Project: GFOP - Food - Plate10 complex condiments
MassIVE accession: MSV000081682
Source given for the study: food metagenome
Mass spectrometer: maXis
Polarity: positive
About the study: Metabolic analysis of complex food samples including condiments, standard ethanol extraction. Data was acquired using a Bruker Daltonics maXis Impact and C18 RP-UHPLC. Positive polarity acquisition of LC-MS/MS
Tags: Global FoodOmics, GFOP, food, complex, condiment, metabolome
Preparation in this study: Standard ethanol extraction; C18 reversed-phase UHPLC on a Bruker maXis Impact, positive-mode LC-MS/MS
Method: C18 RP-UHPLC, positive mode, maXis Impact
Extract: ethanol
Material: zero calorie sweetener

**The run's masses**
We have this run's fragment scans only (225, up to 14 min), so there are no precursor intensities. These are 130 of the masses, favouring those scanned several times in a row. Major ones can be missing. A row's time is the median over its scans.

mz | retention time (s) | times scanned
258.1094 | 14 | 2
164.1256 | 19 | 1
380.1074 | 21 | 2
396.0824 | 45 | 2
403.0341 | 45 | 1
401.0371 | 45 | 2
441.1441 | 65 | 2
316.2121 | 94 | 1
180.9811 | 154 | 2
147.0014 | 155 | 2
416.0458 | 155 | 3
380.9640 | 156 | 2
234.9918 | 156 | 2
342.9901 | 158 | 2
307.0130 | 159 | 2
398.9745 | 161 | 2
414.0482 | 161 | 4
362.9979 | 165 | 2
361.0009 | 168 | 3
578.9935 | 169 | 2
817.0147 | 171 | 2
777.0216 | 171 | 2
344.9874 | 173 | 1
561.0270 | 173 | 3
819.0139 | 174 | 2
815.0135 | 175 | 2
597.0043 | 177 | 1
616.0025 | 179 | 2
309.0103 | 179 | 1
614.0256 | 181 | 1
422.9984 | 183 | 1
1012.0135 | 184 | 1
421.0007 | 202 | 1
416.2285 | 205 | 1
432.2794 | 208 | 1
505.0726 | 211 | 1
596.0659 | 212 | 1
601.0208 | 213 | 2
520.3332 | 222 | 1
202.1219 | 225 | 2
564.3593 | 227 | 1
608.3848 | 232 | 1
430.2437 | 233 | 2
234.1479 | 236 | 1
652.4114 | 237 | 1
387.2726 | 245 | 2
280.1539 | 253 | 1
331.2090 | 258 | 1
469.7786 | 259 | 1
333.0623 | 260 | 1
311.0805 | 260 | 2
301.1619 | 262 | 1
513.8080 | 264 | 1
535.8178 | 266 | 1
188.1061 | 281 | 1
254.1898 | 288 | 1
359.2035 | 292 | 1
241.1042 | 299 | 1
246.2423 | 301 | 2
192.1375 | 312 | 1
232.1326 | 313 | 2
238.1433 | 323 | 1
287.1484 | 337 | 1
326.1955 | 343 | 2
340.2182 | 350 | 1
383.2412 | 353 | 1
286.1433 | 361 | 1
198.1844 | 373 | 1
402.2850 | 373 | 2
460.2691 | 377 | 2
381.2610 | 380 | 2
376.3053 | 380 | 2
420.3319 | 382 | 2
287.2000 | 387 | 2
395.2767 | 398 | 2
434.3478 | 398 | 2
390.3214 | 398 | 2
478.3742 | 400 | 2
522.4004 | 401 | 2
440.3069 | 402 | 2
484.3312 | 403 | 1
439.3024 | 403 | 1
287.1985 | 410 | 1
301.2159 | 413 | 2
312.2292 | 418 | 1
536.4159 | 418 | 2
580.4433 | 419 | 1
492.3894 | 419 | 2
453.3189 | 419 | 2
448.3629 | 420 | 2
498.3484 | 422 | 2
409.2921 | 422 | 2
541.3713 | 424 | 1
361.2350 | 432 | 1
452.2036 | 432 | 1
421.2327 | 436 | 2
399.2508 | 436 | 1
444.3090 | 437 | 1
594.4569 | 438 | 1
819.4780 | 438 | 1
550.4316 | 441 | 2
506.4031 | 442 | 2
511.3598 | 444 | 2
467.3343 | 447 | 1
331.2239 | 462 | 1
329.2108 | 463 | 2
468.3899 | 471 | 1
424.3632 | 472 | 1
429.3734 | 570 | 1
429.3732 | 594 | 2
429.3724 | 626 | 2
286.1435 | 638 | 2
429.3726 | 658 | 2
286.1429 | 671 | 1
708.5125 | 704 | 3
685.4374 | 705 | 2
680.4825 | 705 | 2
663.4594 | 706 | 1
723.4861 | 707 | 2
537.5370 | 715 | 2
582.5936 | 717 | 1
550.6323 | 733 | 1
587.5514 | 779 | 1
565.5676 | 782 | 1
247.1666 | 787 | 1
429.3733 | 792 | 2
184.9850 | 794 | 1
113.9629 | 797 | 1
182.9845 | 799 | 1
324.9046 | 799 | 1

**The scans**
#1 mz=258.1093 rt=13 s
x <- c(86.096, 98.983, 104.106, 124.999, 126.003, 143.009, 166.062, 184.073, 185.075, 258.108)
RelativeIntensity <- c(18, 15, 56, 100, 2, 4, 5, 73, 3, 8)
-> Level 2: Glycero-3-phosphocholine | C8H20NO6P | [M+H]+ | C[N+](C)(C)CCOP(=O)([O-])OCC(O)CO. (Lipids and lipid-like molecules / Glycerophospholipids).
Peak formulas, by exact mass: 86.096 = C5H12N+ (C3H9O6P lost); 98.983 = H4O4P+ (C8H17NO2 lost); 104.106 = C5H14NO+ choline; 124.999 = C2H6O4P+ (C6H15NO2 lost); 166.062 = C5H13NO3P+ (piece *P(=O)([O-])OCC[N+](C)(C)C); 184.073 = C5H15NO4P+ phosphocholine head group; 258.108 = precursor

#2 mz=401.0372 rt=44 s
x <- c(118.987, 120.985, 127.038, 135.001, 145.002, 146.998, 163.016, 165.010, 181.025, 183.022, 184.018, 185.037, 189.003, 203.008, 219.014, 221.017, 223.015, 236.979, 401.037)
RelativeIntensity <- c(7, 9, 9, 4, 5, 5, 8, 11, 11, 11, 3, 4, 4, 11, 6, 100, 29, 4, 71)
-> [M+Na]+ of C12H20Cl2O9; a weak lead is OCC1OC(OC2(CCl)OC(CCl)C(O)C2O)C(O)C(O)C1O or something close to it. Estimated probability 0.51. Likely class: Organooxygen compounds. This ion alone may not settle the call.
Peak formulas, by exact mass: 118.987 = C2H5ClNaO2+; 127.038 = C6H7O3+; 145.002 = C4H7ClNaO2+; 146.998 = C9H4Cl+; 165.010 = C9H6ClO+; 203.008 = C6H9ClNaO4+ (C6H11ClO5 lost); 221.017 = C6H11ClNaO5+ (C6H9ClO4 lost); 223.015 = C11H8ClO3+; 401.037 = precursor

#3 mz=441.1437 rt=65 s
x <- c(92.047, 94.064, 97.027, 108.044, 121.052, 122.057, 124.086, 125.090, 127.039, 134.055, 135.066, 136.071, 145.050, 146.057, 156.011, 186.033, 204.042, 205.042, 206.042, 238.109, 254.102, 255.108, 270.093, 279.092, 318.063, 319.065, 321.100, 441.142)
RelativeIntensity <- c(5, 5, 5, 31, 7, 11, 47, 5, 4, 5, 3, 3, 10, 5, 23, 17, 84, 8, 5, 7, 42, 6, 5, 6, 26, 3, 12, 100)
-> Likely Cc1cc(C)nc(NS(=O)(=O)c2ccc(NC3OC(CO)C(O)C(O)C3O)cc2)n1 (C18H24N4O7S, [M+H]+). Estimated probability 0.76. Likely class: Benzene and substituted derivatives.
Possible structures for C18H24N4O7S [M+H]+ (probability): 0.76 Cc1cc(C)nc(NS(=O)(=O)c2ccc(NC3OC(CO)C(O)C(O)C3O)cc2)n1; 0.24 other
Peak formulas, by exact mass: 94.064 = C6H8N+; 97.027 = C5H5O2+; 108.044 = C6H6NO+; 124.086 = C6H10N3+ (piece *Nc1nc(C)cc(C)n1); 127.039 = C6H7O3+; 134.055 = C3H8N3O3+; 145.050 = C7H5N4+; 156.011 = C6H6NO2S+; 205.042 = C10H9N2OS+; 238.109 = C9H20NO4S+; 254.102 = C12H16NO5+ (piece *c1ccc(NC2OC(CO)C(O)C(O)C2O)cc1); 270.093 = C16H16NOS+ (C2H9N3O6 lost); 318.063 = C12H16NO7S+ (piece *S(=O)(=O)c1ccc(NC2OC(CO)C(O)C(O)C2O)cc1); 441.142 = precursor

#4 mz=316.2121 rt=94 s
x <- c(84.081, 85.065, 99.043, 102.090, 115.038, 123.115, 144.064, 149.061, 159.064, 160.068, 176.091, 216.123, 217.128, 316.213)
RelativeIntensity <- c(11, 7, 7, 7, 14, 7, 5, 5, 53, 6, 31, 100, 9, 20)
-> [M+H]+ of C16H29NO5; best candidate, uncertain: COC(=O)CCC(=O)OCCN1C(C)(C)CC(O)CC1(C)C. Estimated probability 0.65.
Possible structures for C16H29NO5 [M+H]+ (probability): 0.65 COC(=O)CCC(=O)OCCN1C(C)(C)CC(O)CC1(C)C; 0.06 C=C(CC(=O)OC)OOCCN1C(C)(C)CC(O)CC1(C)C; 0.03 COC(=O)CCC(=O)OCCN1C(C)(C)CCC(O)C1(C)C; 0.26 other
Peak formulas, by exact mass: 84.081 = C5H10N+; 85.065 = C5H9O+; 99.043 = C5H7O2+; 102.090 = C5H12NO+; 115.038 = C5H7O3+; 123.115 = C9H15+ (C7H15NO5 lost); 144.064 = C6H10NO3+ (C10H20O2 lost); 159.064 = C7H11O4+ (C9H19NO lost); 176.091 = C7H14NO4+ (C9H16O lost); 216.123 = C10H18NO4+ (C6H12O lost); 316.213 = precursor

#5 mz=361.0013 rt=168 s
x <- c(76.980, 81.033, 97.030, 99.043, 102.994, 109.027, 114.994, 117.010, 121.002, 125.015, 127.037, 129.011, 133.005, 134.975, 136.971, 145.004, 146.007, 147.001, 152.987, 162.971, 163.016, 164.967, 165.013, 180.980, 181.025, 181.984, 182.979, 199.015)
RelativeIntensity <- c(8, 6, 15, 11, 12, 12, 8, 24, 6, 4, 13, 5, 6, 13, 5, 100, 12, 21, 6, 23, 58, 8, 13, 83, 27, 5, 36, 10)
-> Ion C12H16Cl3O6+, likely [M+H]+ of C12H15Cl3O6; structure open. Estimated probability 0.71.
Possible structures (probability): 0.12 Sucralose, OCC1OC(OC2(CCl)OC(CCl)C(O)C2O)C(O)C(O)C1Cl as [M+H-2H2O]+; 0.10 OC1C(OC2(CCl)OC(CCl)C3OC32)OC2COC1C2Cl as [M+H]+; 0.06 OCC1OC(OC2(CCl)OC(CCl)C3OC32)C(O)C(O)C1Cl as [M+H-H2O]+; 0.72 other
Peak formulas, by exact mass: 76.980 = C2H2ClO+; 81.033 = C5H5O+; 99.043 = C5H7O2+; 102.994 = C4H4ClO+; 109.027 = C6H5O2+; 114.994 = C5H4ClO+; 117.010 = C5H6ClO+; 125.015 = C7H6Cl+; 133.005 = C5H6ClO2+; 134.975 = C5H5Cl2+; 145.004 = C6H6ClO2+; 152.987 = C5H7Cl2O+; 162.971 = C6H5Cl2O+ (C6H11ClO5 lost); 180.980 = C6H7Cl2O2+ (C6H9ClO4 lost); 181.025 = C6H10ClO4+ (C6H6Cl2O2 lost); 199.015 = C9H8ClO3+

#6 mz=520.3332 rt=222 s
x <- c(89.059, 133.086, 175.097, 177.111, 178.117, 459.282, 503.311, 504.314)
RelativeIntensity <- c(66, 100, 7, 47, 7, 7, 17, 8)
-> Tentative: undecaethylene glycol (C22H46O12, [M+NH4]+), C(COCCOCCOCCOCCOCCOCCO)OCCOCCOCCOCCO, or a close isomer. Belongs to Organooxygen compounds.
Peak formulas, by exact mass: 89.059 = C4H9O2+; 133.086 = C6H13O3+; 175.097 = C8H15O4+; 177.111 = C8H17O4+

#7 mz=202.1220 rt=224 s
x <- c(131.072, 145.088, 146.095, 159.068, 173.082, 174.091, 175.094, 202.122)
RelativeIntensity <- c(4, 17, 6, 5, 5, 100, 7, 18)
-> [M+H]+ of C13H15NO; best candidate, uncertain: 6-ethoxy-2,4-dimethylquinoline, CCOc1ccc2nc(C)cc(C)c2c1. Estimated probability 0.53. Likely class: Quinolines and derivatives.
Possible structures for C13H15NO [M+H]+ (probability): 0.53 6-ethoxy-2,4-dimethylquinoline, CCOc1ccc2nc(C)cc(C)c2c1; 0.47 other
Peak formulas, by exact mass: 174.091 = C11H12NO+ (C2H4 lost); 202.122 = precursor

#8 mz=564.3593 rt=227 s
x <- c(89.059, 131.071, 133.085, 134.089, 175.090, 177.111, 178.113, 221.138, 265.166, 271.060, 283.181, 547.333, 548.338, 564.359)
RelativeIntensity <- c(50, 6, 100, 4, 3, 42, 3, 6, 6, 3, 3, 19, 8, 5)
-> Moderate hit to dodecaethylene glycol, OCCOCCOCCOCCOCCOCCOCCOCCOCCOCCOCCOCCO; C24H50O13 as [M+NH4]+. The formula is firmer than the structure. Compound class: Organic oxygen compounds > Organooxygen compounds.
Peak formulas, by exact mass: 89.059 = C4H9O2+; 131.071 = C6H11O3+; 133.085 = C6H13O3+; 177.111 = C8H17O4+; 221.138 = C10H21O5+; 547.333 = C24H51O13+ (NH3 lost); 564.359 = precursor

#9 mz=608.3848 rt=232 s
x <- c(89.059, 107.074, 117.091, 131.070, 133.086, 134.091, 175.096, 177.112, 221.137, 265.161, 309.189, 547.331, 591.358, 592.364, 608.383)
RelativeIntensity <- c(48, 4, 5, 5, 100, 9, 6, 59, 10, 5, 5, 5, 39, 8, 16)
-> [M+NH4]+ of C26H54O14. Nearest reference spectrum HO-PEG13-OH, OCCOCCOCCOCCOCCOCCOCCOCCOCCOCCOCCOCCOCCO; the fit is partial, so an isomer is as likely.
Peak formulas, by exact mass: 89.059 = C4H9O2+; 117.091 = C6H13O2+; 133.086 = C6H13O3+; 177.112 = C8H17O4+; 221.137 = C10H21O5+; 608.383 = precursor

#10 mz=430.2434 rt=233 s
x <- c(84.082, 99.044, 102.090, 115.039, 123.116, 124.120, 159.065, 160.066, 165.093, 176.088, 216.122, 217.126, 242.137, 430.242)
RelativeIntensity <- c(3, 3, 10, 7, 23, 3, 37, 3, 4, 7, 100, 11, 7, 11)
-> Likely COC(=O)CCC(=O)OCCN1C(C)(C)CC(OC(=O)CCC(=O)OC)CC1(C)C (C21H35NO8, [M+H]+). Estimated probability 0.78.
Possible structures for C21H35NO8 [M+H]+ (probability): 0.78 COC(=O)CCC(=O)OCCN1C(C)(C)CC(OC(=O)CCC(=O)OC)CC1(C)C; 0.22 other
Peak formulas, by exact mass: 102.090 = C5H12NO+; 115.039 = C5H7O3+ (piece *C(=O)CCC(=O)OC); 123.116 = C9H15+; 159.065 = C7H11O4+ (piece *CCOC(=O)CCC(=O)OC); 216.122 = C10H18NO4+; 242.137 = C12H20NO4+ (C9H16O4 lost); 430.242 = precursor

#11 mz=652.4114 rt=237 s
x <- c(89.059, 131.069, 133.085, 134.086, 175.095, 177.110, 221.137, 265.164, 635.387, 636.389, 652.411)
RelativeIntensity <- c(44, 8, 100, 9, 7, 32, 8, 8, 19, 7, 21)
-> Formula C28H58O15, ion [M+NH4]+. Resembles HO-PEG14-OH (OCCOCCOCCOCCOCCOCCOCCOCCOCCOCCOCCOCCOCCOCCO) but not peak for peak; possibly an isomer.
Peak formulas, by exact mass: 89.059 = C4H9O2+; 131.069 = C6H11O3+; 133.085 = C6H13O3+; 175.095 = C8H15O4+; 177.110 = C8H17O4+; 221.137 = C10H21O5+; 652.411 = precursor

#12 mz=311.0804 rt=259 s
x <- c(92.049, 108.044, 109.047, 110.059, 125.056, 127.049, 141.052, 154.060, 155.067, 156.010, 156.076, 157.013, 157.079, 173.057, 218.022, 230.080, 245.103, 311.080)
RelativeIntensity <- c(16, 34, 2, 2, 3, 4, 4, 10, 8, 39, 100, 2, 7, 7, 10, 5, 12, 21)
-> Likely Sulfadimethoxine, COc1cc(NS(=O)(=O)c2ccc(N)cc2)nc(OC)n1 (C12H14N4O4S, [M+H]+). Estimated probability 0.79. Likely class: Benzene and substituted derivatives.
Possible structures for C12H14N4O4S [M+H]+ (probability): 0.79 Sulfadimethoxine, COc1cc(NS(=O)(=O)c2ccc(N)cc2)nc(OC)n1; 0.09 sulphamoprine, COc1cc(OC)nc(NS(=O)(=O)c2ccc(N)cc2)n1; 0.05 Sulfadoxine, COc1ncnc(NS(=O)(=O)c2ccc(N)cc2)c1OC; 0.07 other
Peak formulas, by exact mass: 92.049 = C6H6N+ (piece *c1ccc(N)cc1); 108.044 = C6H6NO+; 154.060 = C6H8N3O2+ (piece *Nc1cc(OC)nc(OC)n1); 156.010 = C6H6NO2S+ (piece *S(=O)(=O)c1ccc(N)cc1); 156.076 = C6H10N3O2+ (piece *Nc1cc(OC)nc(OC)n1); 218.022 = C6H8N3O4S+ (piece *S(=O)(=O)Nc1cc(OC)nc(OC)n1); 245.103 = C12H13N4O2+ (H2O2S lost); 311.080 = precursor

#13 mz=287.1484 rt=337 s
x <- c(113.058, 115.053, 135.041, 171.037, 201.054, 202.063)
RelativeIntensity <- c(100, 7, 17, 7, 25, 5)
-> [M+H]+ of C14H22O6; best candidate, uncertain: C=C(C)C(=O)OCCOCCOCCOC(=O)C(=C)C. Estimated probability 0.55.
Possible structures for C14H22O6 [M+H]+ (probability): 0.55 C=C(C)C(=O)OCCOCCOCCOC(=O)C(=C)C; 0.45 other
Peak formulas, by exact mass: 113.058 = C6H9O2+ (C8H14O4 lost); 115.053 = C9H7+

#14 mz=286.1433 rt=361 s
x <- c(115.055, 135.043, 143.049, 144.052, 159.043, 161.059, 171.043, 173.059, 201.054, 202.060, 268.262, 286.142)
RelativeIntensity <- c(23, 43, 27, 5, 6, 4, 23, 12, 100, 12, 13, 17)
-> [M+H]+ of Piperine (C17H19NO3); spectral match. O=C(C=CC=Cc1ccc2c(c1)OCO2)N1CCCCC1.
Peak formulas, by exact mass: 115.055 = C9H7+ (C8H13NO3 lost); 135.043 = C8H7O2+ (C9H13NO lost); 143.049 = C10H7O+ (C7H13NO2 lost); 159.043 = C10H7O2+ (C7H13NO lost); 171.043 = C11H7O2+ (C6H13NO lost); 173.059 = C11H9O2+ (piece *C=CC=Cc1ccc2c(c1)OCO2); 201.054 = C12H9O3+ (piece *C(=O)C=CC=Cc1ccc2c(c1)OCO2); 286.142 = precursor

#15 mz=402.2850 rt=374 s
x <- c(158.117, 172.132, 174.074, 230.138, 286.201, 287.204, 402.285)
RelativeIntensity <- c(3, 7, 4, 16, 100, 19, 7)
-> [M+H]+ of C21H39NO6; best candidate, uncertain: butyl 3-[bis(3-butoxy-3-oxopropyl)amino]propanoate, CCCCOC(=O)CCN(CCC(=O)OCCCC)CCC(=O)OCCCC. Estimated probability 0.54.
Possible structures for C21H39NO6 [M+H]+ (probability): 0.54 butyl 3-[bis(3-butoxy-3-oxopropyl)amino]propanoate, CCCCOC(=O)CCN(CCC(=O)OCCCC)CCC(=O)OCCCC; 0.09 CC(C)COC(=O)CCN(CCC(=O)OCC(C)C)CCC(=O)OCC(C)C; 0.37 other
Peak formulas, by exact mass: 172.132 = C9H18NO2+; 230.138 = C11H20NO4+ (C10H20O2 lost); 286.201 = C15H28NO4+ (C6H12O2 lost); 402.285 = precursor

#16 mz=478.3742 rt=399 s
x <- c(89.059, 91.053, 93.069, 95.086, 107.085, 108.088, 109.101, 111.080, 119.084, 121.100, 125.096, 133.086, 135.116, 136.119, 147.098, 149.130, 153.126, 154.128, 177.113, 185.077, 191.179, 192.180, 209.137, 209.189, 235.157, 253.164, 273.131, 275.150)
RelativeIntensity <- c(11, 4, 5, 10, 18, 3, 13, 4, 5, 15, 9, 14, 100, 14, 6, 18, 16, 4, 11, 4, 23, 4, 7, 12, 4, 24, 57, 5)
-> Ion C25H52NO7+, likely [M+NH4]+ of C25H48O7; structure open. Estimated probability 0.81.
Peak formulas, by exact mass: 93.069 = C7H9+; 95.086 = C7H11+; 107.085 = C8H11+; 109.101 = C8H13+; 119.084 = C9H11+; 121.100 = C9H13+; 125.096 = C8H13O+; 135.116 = C10H15+; 149.130 = C11H17+; 153.126 = C10H17O+; 191.179 = C14H23+; 209.137 = C9H21O5+; 209.189 = C14H25O+; 253.164 = C11H25O6+

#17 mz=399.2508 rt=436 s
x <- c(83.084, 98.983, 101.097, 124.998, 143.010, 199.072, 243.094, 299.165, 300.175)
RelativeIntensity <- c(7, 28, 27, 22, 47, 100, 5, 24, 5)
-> [M+H]+ of C18H39O7P. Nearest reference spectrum Tri(butoxyethyl)phosphate, CCCCOCCOP(=O)(OCCOCCCC)OCCOCCCC; the fit is partial, so an isomer is as likely.
Peak formulas, by exact mass: 83.084 = C6H11+; 98.983 = H4O4P+; 124.998 = C2H6O4P+; 143.010 = C2H8O5P+; 199.072 = C6H16O5P+

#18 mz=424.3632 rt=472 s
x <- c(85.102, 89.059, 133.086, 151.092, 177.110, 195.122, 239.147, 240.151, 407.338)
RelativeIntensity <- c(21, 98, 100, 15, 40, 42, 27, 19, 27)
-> Likely Laureth-5, CCCCCCCCCCCCOCCOCCOCCOCCOCCO or a close isomer (C22H46O6, [M+NH4]+). Estimated probability 0.80. Likely class: Organooxygen compounds.
Peak formulas, by exact mass: 195.122 = C8H19O5+; 239.147 = C10H23O6+ (C12H27N lost)

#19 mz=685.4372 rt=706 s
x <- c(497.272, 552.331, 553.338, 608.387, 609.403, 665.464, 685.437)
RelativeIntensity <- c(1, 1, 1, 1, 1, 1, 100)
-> Likely Tris(2,4-di-tert-butylphenyl)phosphate, CC(C)(C)c1ccc(OP(=O)(Oc2ccc(C(C)(C)C)cc2C(C)(C)C)Oc2ccc(C(C)(C)C)cc2C(C)(C)C)c(C(C)(C)C)c1 (C42H63O4P, [M+Na]+). Estimated probability 0.75. Likely class: Organic phosphoric acids and derivatives. This ion alone may not settle the call.
Peak formulas, by exact mass: 497.272 = C28H43NaO4P+ (C14H20 lost); 685.437 = precursor

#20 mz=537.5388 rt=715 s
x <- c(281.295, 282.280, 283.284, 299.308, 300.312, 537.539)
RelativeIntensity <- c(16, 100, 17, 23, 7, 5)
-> [M+H]+ of C34H68N2O2; a weak lead is N-[2-(hexadecanoylamino)ethyl]hexadecanamide, CCCCCCCCCCCCCCCC(=O)NCCNC(=O)CCCCCCCCCCCCCCC or something close to it. Estimated probability 0.68. Likely class: Fatty Acyls.
Peak formulas, by exact mass: 281.295 = C18H37N2+; 282.280 = C18H36NO+; 537.539 = precursor

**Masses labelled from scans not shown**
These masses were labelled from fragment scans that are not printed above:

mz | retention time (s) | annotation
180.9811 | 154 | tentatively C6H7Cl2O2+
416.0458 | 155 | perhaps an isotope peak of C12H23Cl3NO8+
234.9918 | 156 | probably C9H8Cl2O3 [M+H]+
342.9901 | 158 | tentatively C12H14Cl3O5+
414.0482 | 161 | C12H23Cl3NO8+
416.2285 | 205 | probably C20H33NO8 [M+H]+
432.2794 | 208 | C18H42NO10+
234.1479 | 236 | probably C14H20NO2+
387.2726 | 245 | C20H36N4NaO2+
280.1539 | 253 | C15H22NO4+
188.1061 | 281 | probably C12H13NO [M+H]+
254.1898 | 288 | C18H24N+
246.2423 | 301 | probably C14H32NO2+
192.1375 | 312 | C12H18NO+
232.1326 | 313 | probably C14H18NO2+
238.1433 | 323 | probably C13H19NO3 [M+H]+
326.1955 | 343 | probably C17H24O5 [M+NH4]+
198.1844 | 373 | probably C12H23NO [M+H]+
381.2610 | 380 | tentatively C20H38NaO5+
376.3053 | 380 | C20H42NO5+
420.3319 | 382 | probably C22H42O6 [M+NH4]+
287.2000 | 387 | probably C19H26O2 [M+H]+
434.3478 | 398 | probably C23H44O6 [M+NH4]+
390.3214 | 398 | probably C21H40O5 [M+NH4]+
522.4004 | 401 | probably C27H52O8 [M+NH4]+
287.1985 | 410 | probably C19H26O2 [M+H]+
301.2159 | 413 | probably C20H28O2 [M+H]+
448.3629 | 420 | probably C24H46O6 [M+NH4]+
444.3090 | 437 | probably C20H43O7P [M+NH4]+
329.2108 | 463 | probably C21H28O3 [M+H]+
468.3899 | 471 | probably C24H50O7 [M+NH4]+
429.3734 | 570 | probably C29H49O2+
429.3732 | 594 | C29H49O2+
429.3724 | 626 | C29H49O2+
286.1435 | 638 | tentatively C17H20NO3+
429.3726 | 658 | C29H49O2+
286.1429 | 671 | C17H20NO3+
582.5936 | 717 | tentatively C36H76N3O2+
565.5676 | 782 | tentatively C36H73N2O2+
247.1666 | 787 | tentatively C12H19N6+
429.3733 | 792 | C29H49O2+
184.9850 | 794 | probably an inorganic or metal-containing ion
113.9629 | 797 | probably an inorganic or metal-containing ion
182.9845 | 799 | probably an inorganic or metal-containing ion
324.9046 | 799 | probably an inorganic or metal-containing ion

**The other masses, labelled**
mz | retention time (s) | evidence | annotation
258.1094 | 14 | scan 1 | putatively Glycero-3-phosphocholine, C8H20NO6P [M+H]+
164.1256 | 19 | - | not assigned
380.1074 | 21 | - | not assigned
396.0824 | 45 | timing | probably [M+NH4]+ of the molecule that gives 401.0371 (tentatively OCC1OC(OC2(CCl)OC(CCl)C(O)C2O)C(O)C(O)C1O or an isomer)
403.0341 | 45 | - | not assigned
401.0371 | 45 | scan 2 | tentatively OCC1OC(OC2(CCl)OC(CCl)C(O)C2O)C(O)C(O)C1O or an isomer, C12H20Cl2O9 [M+Na]+
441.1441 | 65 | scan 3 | likely Cc1cc(C)nc(NS(=O)(=O)c2ccc(NC3OC(CO)C(O)C(O)C3O)cc2)n1, C18H24N4O7S [M+H]+
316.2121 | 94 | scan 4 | tentatively COC(=O)CCC(=O)OCCN1C(C)(C)CC(O)CC1(C)C, C16H29NO5 [M+H]+, usually a lab contaminant
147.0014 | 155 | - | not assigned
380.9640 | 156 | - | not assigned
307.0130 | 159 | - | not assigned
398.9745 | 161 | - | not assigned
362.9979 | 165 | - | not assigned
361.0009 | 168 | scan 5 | probably C12H15Cl3O6 [M+H]+
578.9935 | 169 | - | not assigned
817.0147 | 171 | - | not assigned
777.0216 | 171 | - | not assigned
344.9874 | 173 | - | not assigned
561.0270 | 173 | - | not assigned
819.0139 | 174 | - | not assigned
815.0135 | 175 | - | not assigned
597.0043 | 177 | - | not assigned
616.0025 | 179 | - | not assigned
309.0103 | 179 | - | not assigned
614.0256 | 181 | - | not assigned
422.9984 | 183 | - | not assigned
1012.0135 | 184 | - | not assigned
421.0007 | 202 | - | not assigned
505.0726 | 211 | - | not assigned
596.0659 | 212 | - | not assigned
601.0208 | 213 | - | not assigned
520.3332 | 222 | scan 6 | tentatively undecaethylene glycol or an isomer, C22H46O12 [M+NH4]+, usually a lab contaminant
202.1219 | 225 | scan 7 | tentatively 6-ethoxy-2,4-dimethylquinoline, C13H15NO [M+H]+
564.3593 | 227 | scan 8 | tentatively dodecaethylene glycol or an isomer, C24H50O13 [M+NH4]+, usually a lab contaminant
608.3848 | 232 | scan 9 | tentatively HO-PEG13-OH or an isomer, C26H54O14 [M+NH4]+, usually a lab contaminant
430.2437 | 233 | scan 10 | likely COC(=O)CCC(=O)OCCN1C(C)(C)CC(OC(=O)CCC(=O)OC)CC1(C)C, C21H35NO8 [M+H]+, usually a lab contaminant
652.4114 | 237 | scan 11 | tentatively HO-PEG14-OH or an isomer, C28H58O15 [M+NH4]+, usually a lab contaminant
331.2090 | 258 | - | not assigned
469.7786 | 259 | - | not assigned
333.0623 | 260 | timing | probably [M+Na]+ of the molecule that gives 311.0805 (likely Sulfadimethoxine), often an added standard
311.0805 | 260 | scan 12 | likely Sulfadimethoxine, C12H14N4O4S [M+H]+, often an added standard
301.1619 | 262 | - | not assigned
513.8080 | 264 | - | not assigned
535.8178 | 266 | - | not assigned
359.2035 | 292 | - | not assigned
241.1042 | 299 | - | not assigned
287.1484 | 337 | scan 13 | tentatively C=C(C)C(=O)OCCOCCOCCOC(=O)C(=C)C, C14H22O6 [M+H]+, usually a lab contaminant
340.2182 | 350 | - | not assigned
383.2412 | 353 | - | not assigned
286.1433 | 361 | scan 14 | putatively Piperine, C17H19NO3 [M+H]+
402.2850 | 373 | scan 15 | tentatively butyl 3-[bis(3-butoxy-3-oxopropyl)amino]propanoate, C21H39NO6 [M+H]+, usually a lab contaminant
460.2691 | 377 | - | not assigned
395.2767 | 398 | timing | probably [M+Na]+ of the molecule that gives 390.3214 (C21H40O5)
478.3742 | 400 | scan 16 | probably C25H48O7 [M+NH4]+
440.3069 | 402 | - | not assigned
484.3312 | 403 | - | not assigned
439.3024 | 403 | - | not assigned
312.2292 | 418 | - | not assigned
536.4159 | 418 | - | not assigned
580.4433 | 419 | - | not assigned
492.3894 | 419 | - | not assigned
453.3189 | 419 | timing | probably [M+Na]+ of the molecule that gives 448.3629 (C24H46O6)
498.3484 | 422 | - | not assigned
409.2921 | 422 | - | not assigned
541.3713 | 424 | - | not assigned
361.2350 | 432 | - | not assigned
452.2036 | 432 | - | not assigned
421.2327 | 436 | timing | probably [M+Na]+ of the molecule that gives 399.2508 (tentatively Tri(butoxyethyl)phosphate or an isomer), usually a lab contaminant
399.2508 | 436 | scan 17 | tentatively Tri(butoxyethyl)phosphate or an isomer, C18H39O7P [M+H]+, usually a lab contaminant
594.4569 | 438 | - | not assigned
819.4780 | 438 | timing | probably [2M+Na]+ of the molecule that gives 399.2508 (tentatively Tri(butoxyethyl)phosphate or an isomer), usually a lab contaminant
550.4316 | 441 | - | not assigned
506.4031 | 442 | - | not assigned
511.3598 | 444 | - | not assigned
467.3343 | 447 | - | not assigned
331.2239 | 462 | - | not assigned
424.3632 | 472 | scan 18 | likely Laureth-5 or an isomer, C22H46O6 [M+NH4]+, usually a lab contaminant
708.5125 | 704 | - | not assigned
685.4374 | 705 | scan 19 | likely Tris(2,4-di-tert-butylphenyl)phosphate, C42H63O4P [M+Na]+, usually a lab contaminant
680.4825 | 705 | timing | probably [M+NH4]+ of the molecule that gives 685.4374 (likely Tris(2,4-di-tert-butylphenyl)phosphate), usually a lab contaminant
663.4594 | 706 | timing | probably [M+H]+ of the molecule that gives 685.4374 (likely Tris(2,4-di-tert-butylphenyl)phosphate), usually a lab contaminant
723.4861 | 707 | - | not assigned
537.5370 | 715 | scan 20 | tentatively N-[2-(hexadecanoylamino)ethyl]hexadecanamide or an isomer, C34H68N2O2 [M+H]+, usually a lab contaminant
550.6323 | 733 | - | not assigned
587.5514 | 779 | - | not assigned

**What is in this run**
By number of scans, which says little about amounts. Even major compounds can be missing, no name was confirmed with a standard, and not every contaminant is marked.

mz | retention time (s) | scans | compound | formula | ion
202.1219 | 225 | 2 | tentatively 6-ethoxy-2,4-dimethylquinoline | C13H15NO | [M+H]+
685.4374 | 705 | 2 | likely Tris(2,4-di-tert-butylphenyl)phosphate, usually a lab contaminant | C42H63O4P | [M+Na]+
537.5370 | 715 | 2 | tentatively N-[2-(hexadecanoylamino)ethyl]hexadecanamide or an isomer, usually a lab contaminant | C34H68N2O2 | [M+H]+
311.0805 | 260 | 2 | likely Sulfadimethoxine, often an added standard | C12H14N4O4S | [M+H]+
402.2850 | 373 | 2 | tentatively butyl 3-[bis(3-butoxy-3-oxopropyl)amino]propanoate, usually a lab contaminant | C21H39NO6 | [M+H]+
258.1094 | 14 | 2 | putatively Glycero-3-phosphocholine | C8H20NO6P | [M+H]+
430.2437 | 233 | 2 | likely COC(=O)CCC(=O)OCCN1C(C)(C)CC(OC(=O)CCC(=O)OC)CC1(C)C, usually a lab contaminant | C21H35NO8 | [M+H]+
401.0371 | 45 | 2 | tentatively OCC1OC(OC2(CCl)OC(CCl)C(O)C2O)C(O)C(O)C1O or an isomer | C12H20Cl2O9 | [M+Na]+
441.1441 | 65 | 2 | likely Cc1cc(C)nc(NS(=O)(=O)c2ccc(NC3OC(CO)C(O)C(O)C3O)cc2)n1 | C18H24N4O7S | [M+H]+
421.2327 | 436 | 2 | tentatively Tri(butoxyethyl)phosphate or an isomer, usually a lab contaminant | C18H39O7P | probably [M+Na]+
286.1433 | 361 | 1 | putatively Piperine | C17H19NO3 | [M+H]+
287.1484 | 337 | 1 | tentatively C=C(C)C(=O)OCCOCCOCCOC(=O)C(=C)C, usually a lab contaminant | C14H22O6 | [M+H]+
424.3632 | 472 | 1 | likely Laureth-5 or an isomer, usually a lab contaminant | C22H46O6 | [M+NH4]+
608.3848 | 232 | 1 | tentatively HO-PEG13-OH or an isomer, usually a lab contaminant | C26H54O14 | [M+NH4]+
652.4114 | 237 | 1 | tentatively HO-PEG14-OH or an isomer, usually a lab contaminant | C28H58O15 | [M+NH4]+
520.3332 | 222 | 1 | tentatively undecaethylene glycol or an isomer, usually a lab contaminant | C22H46O12 | [M+NH4]+
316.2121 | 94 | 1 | tentatively COC(=O)CCC(=O)OCCN1C(C)(C)CC(O)CC1(C)C, usually a lab contaminant | C16H29NO5 | [M+H]+
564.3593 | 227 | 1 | tentatively dodecaethylene glycol or an isomer, usually a lab contaminant | C24H50O13 | [M+NH4]+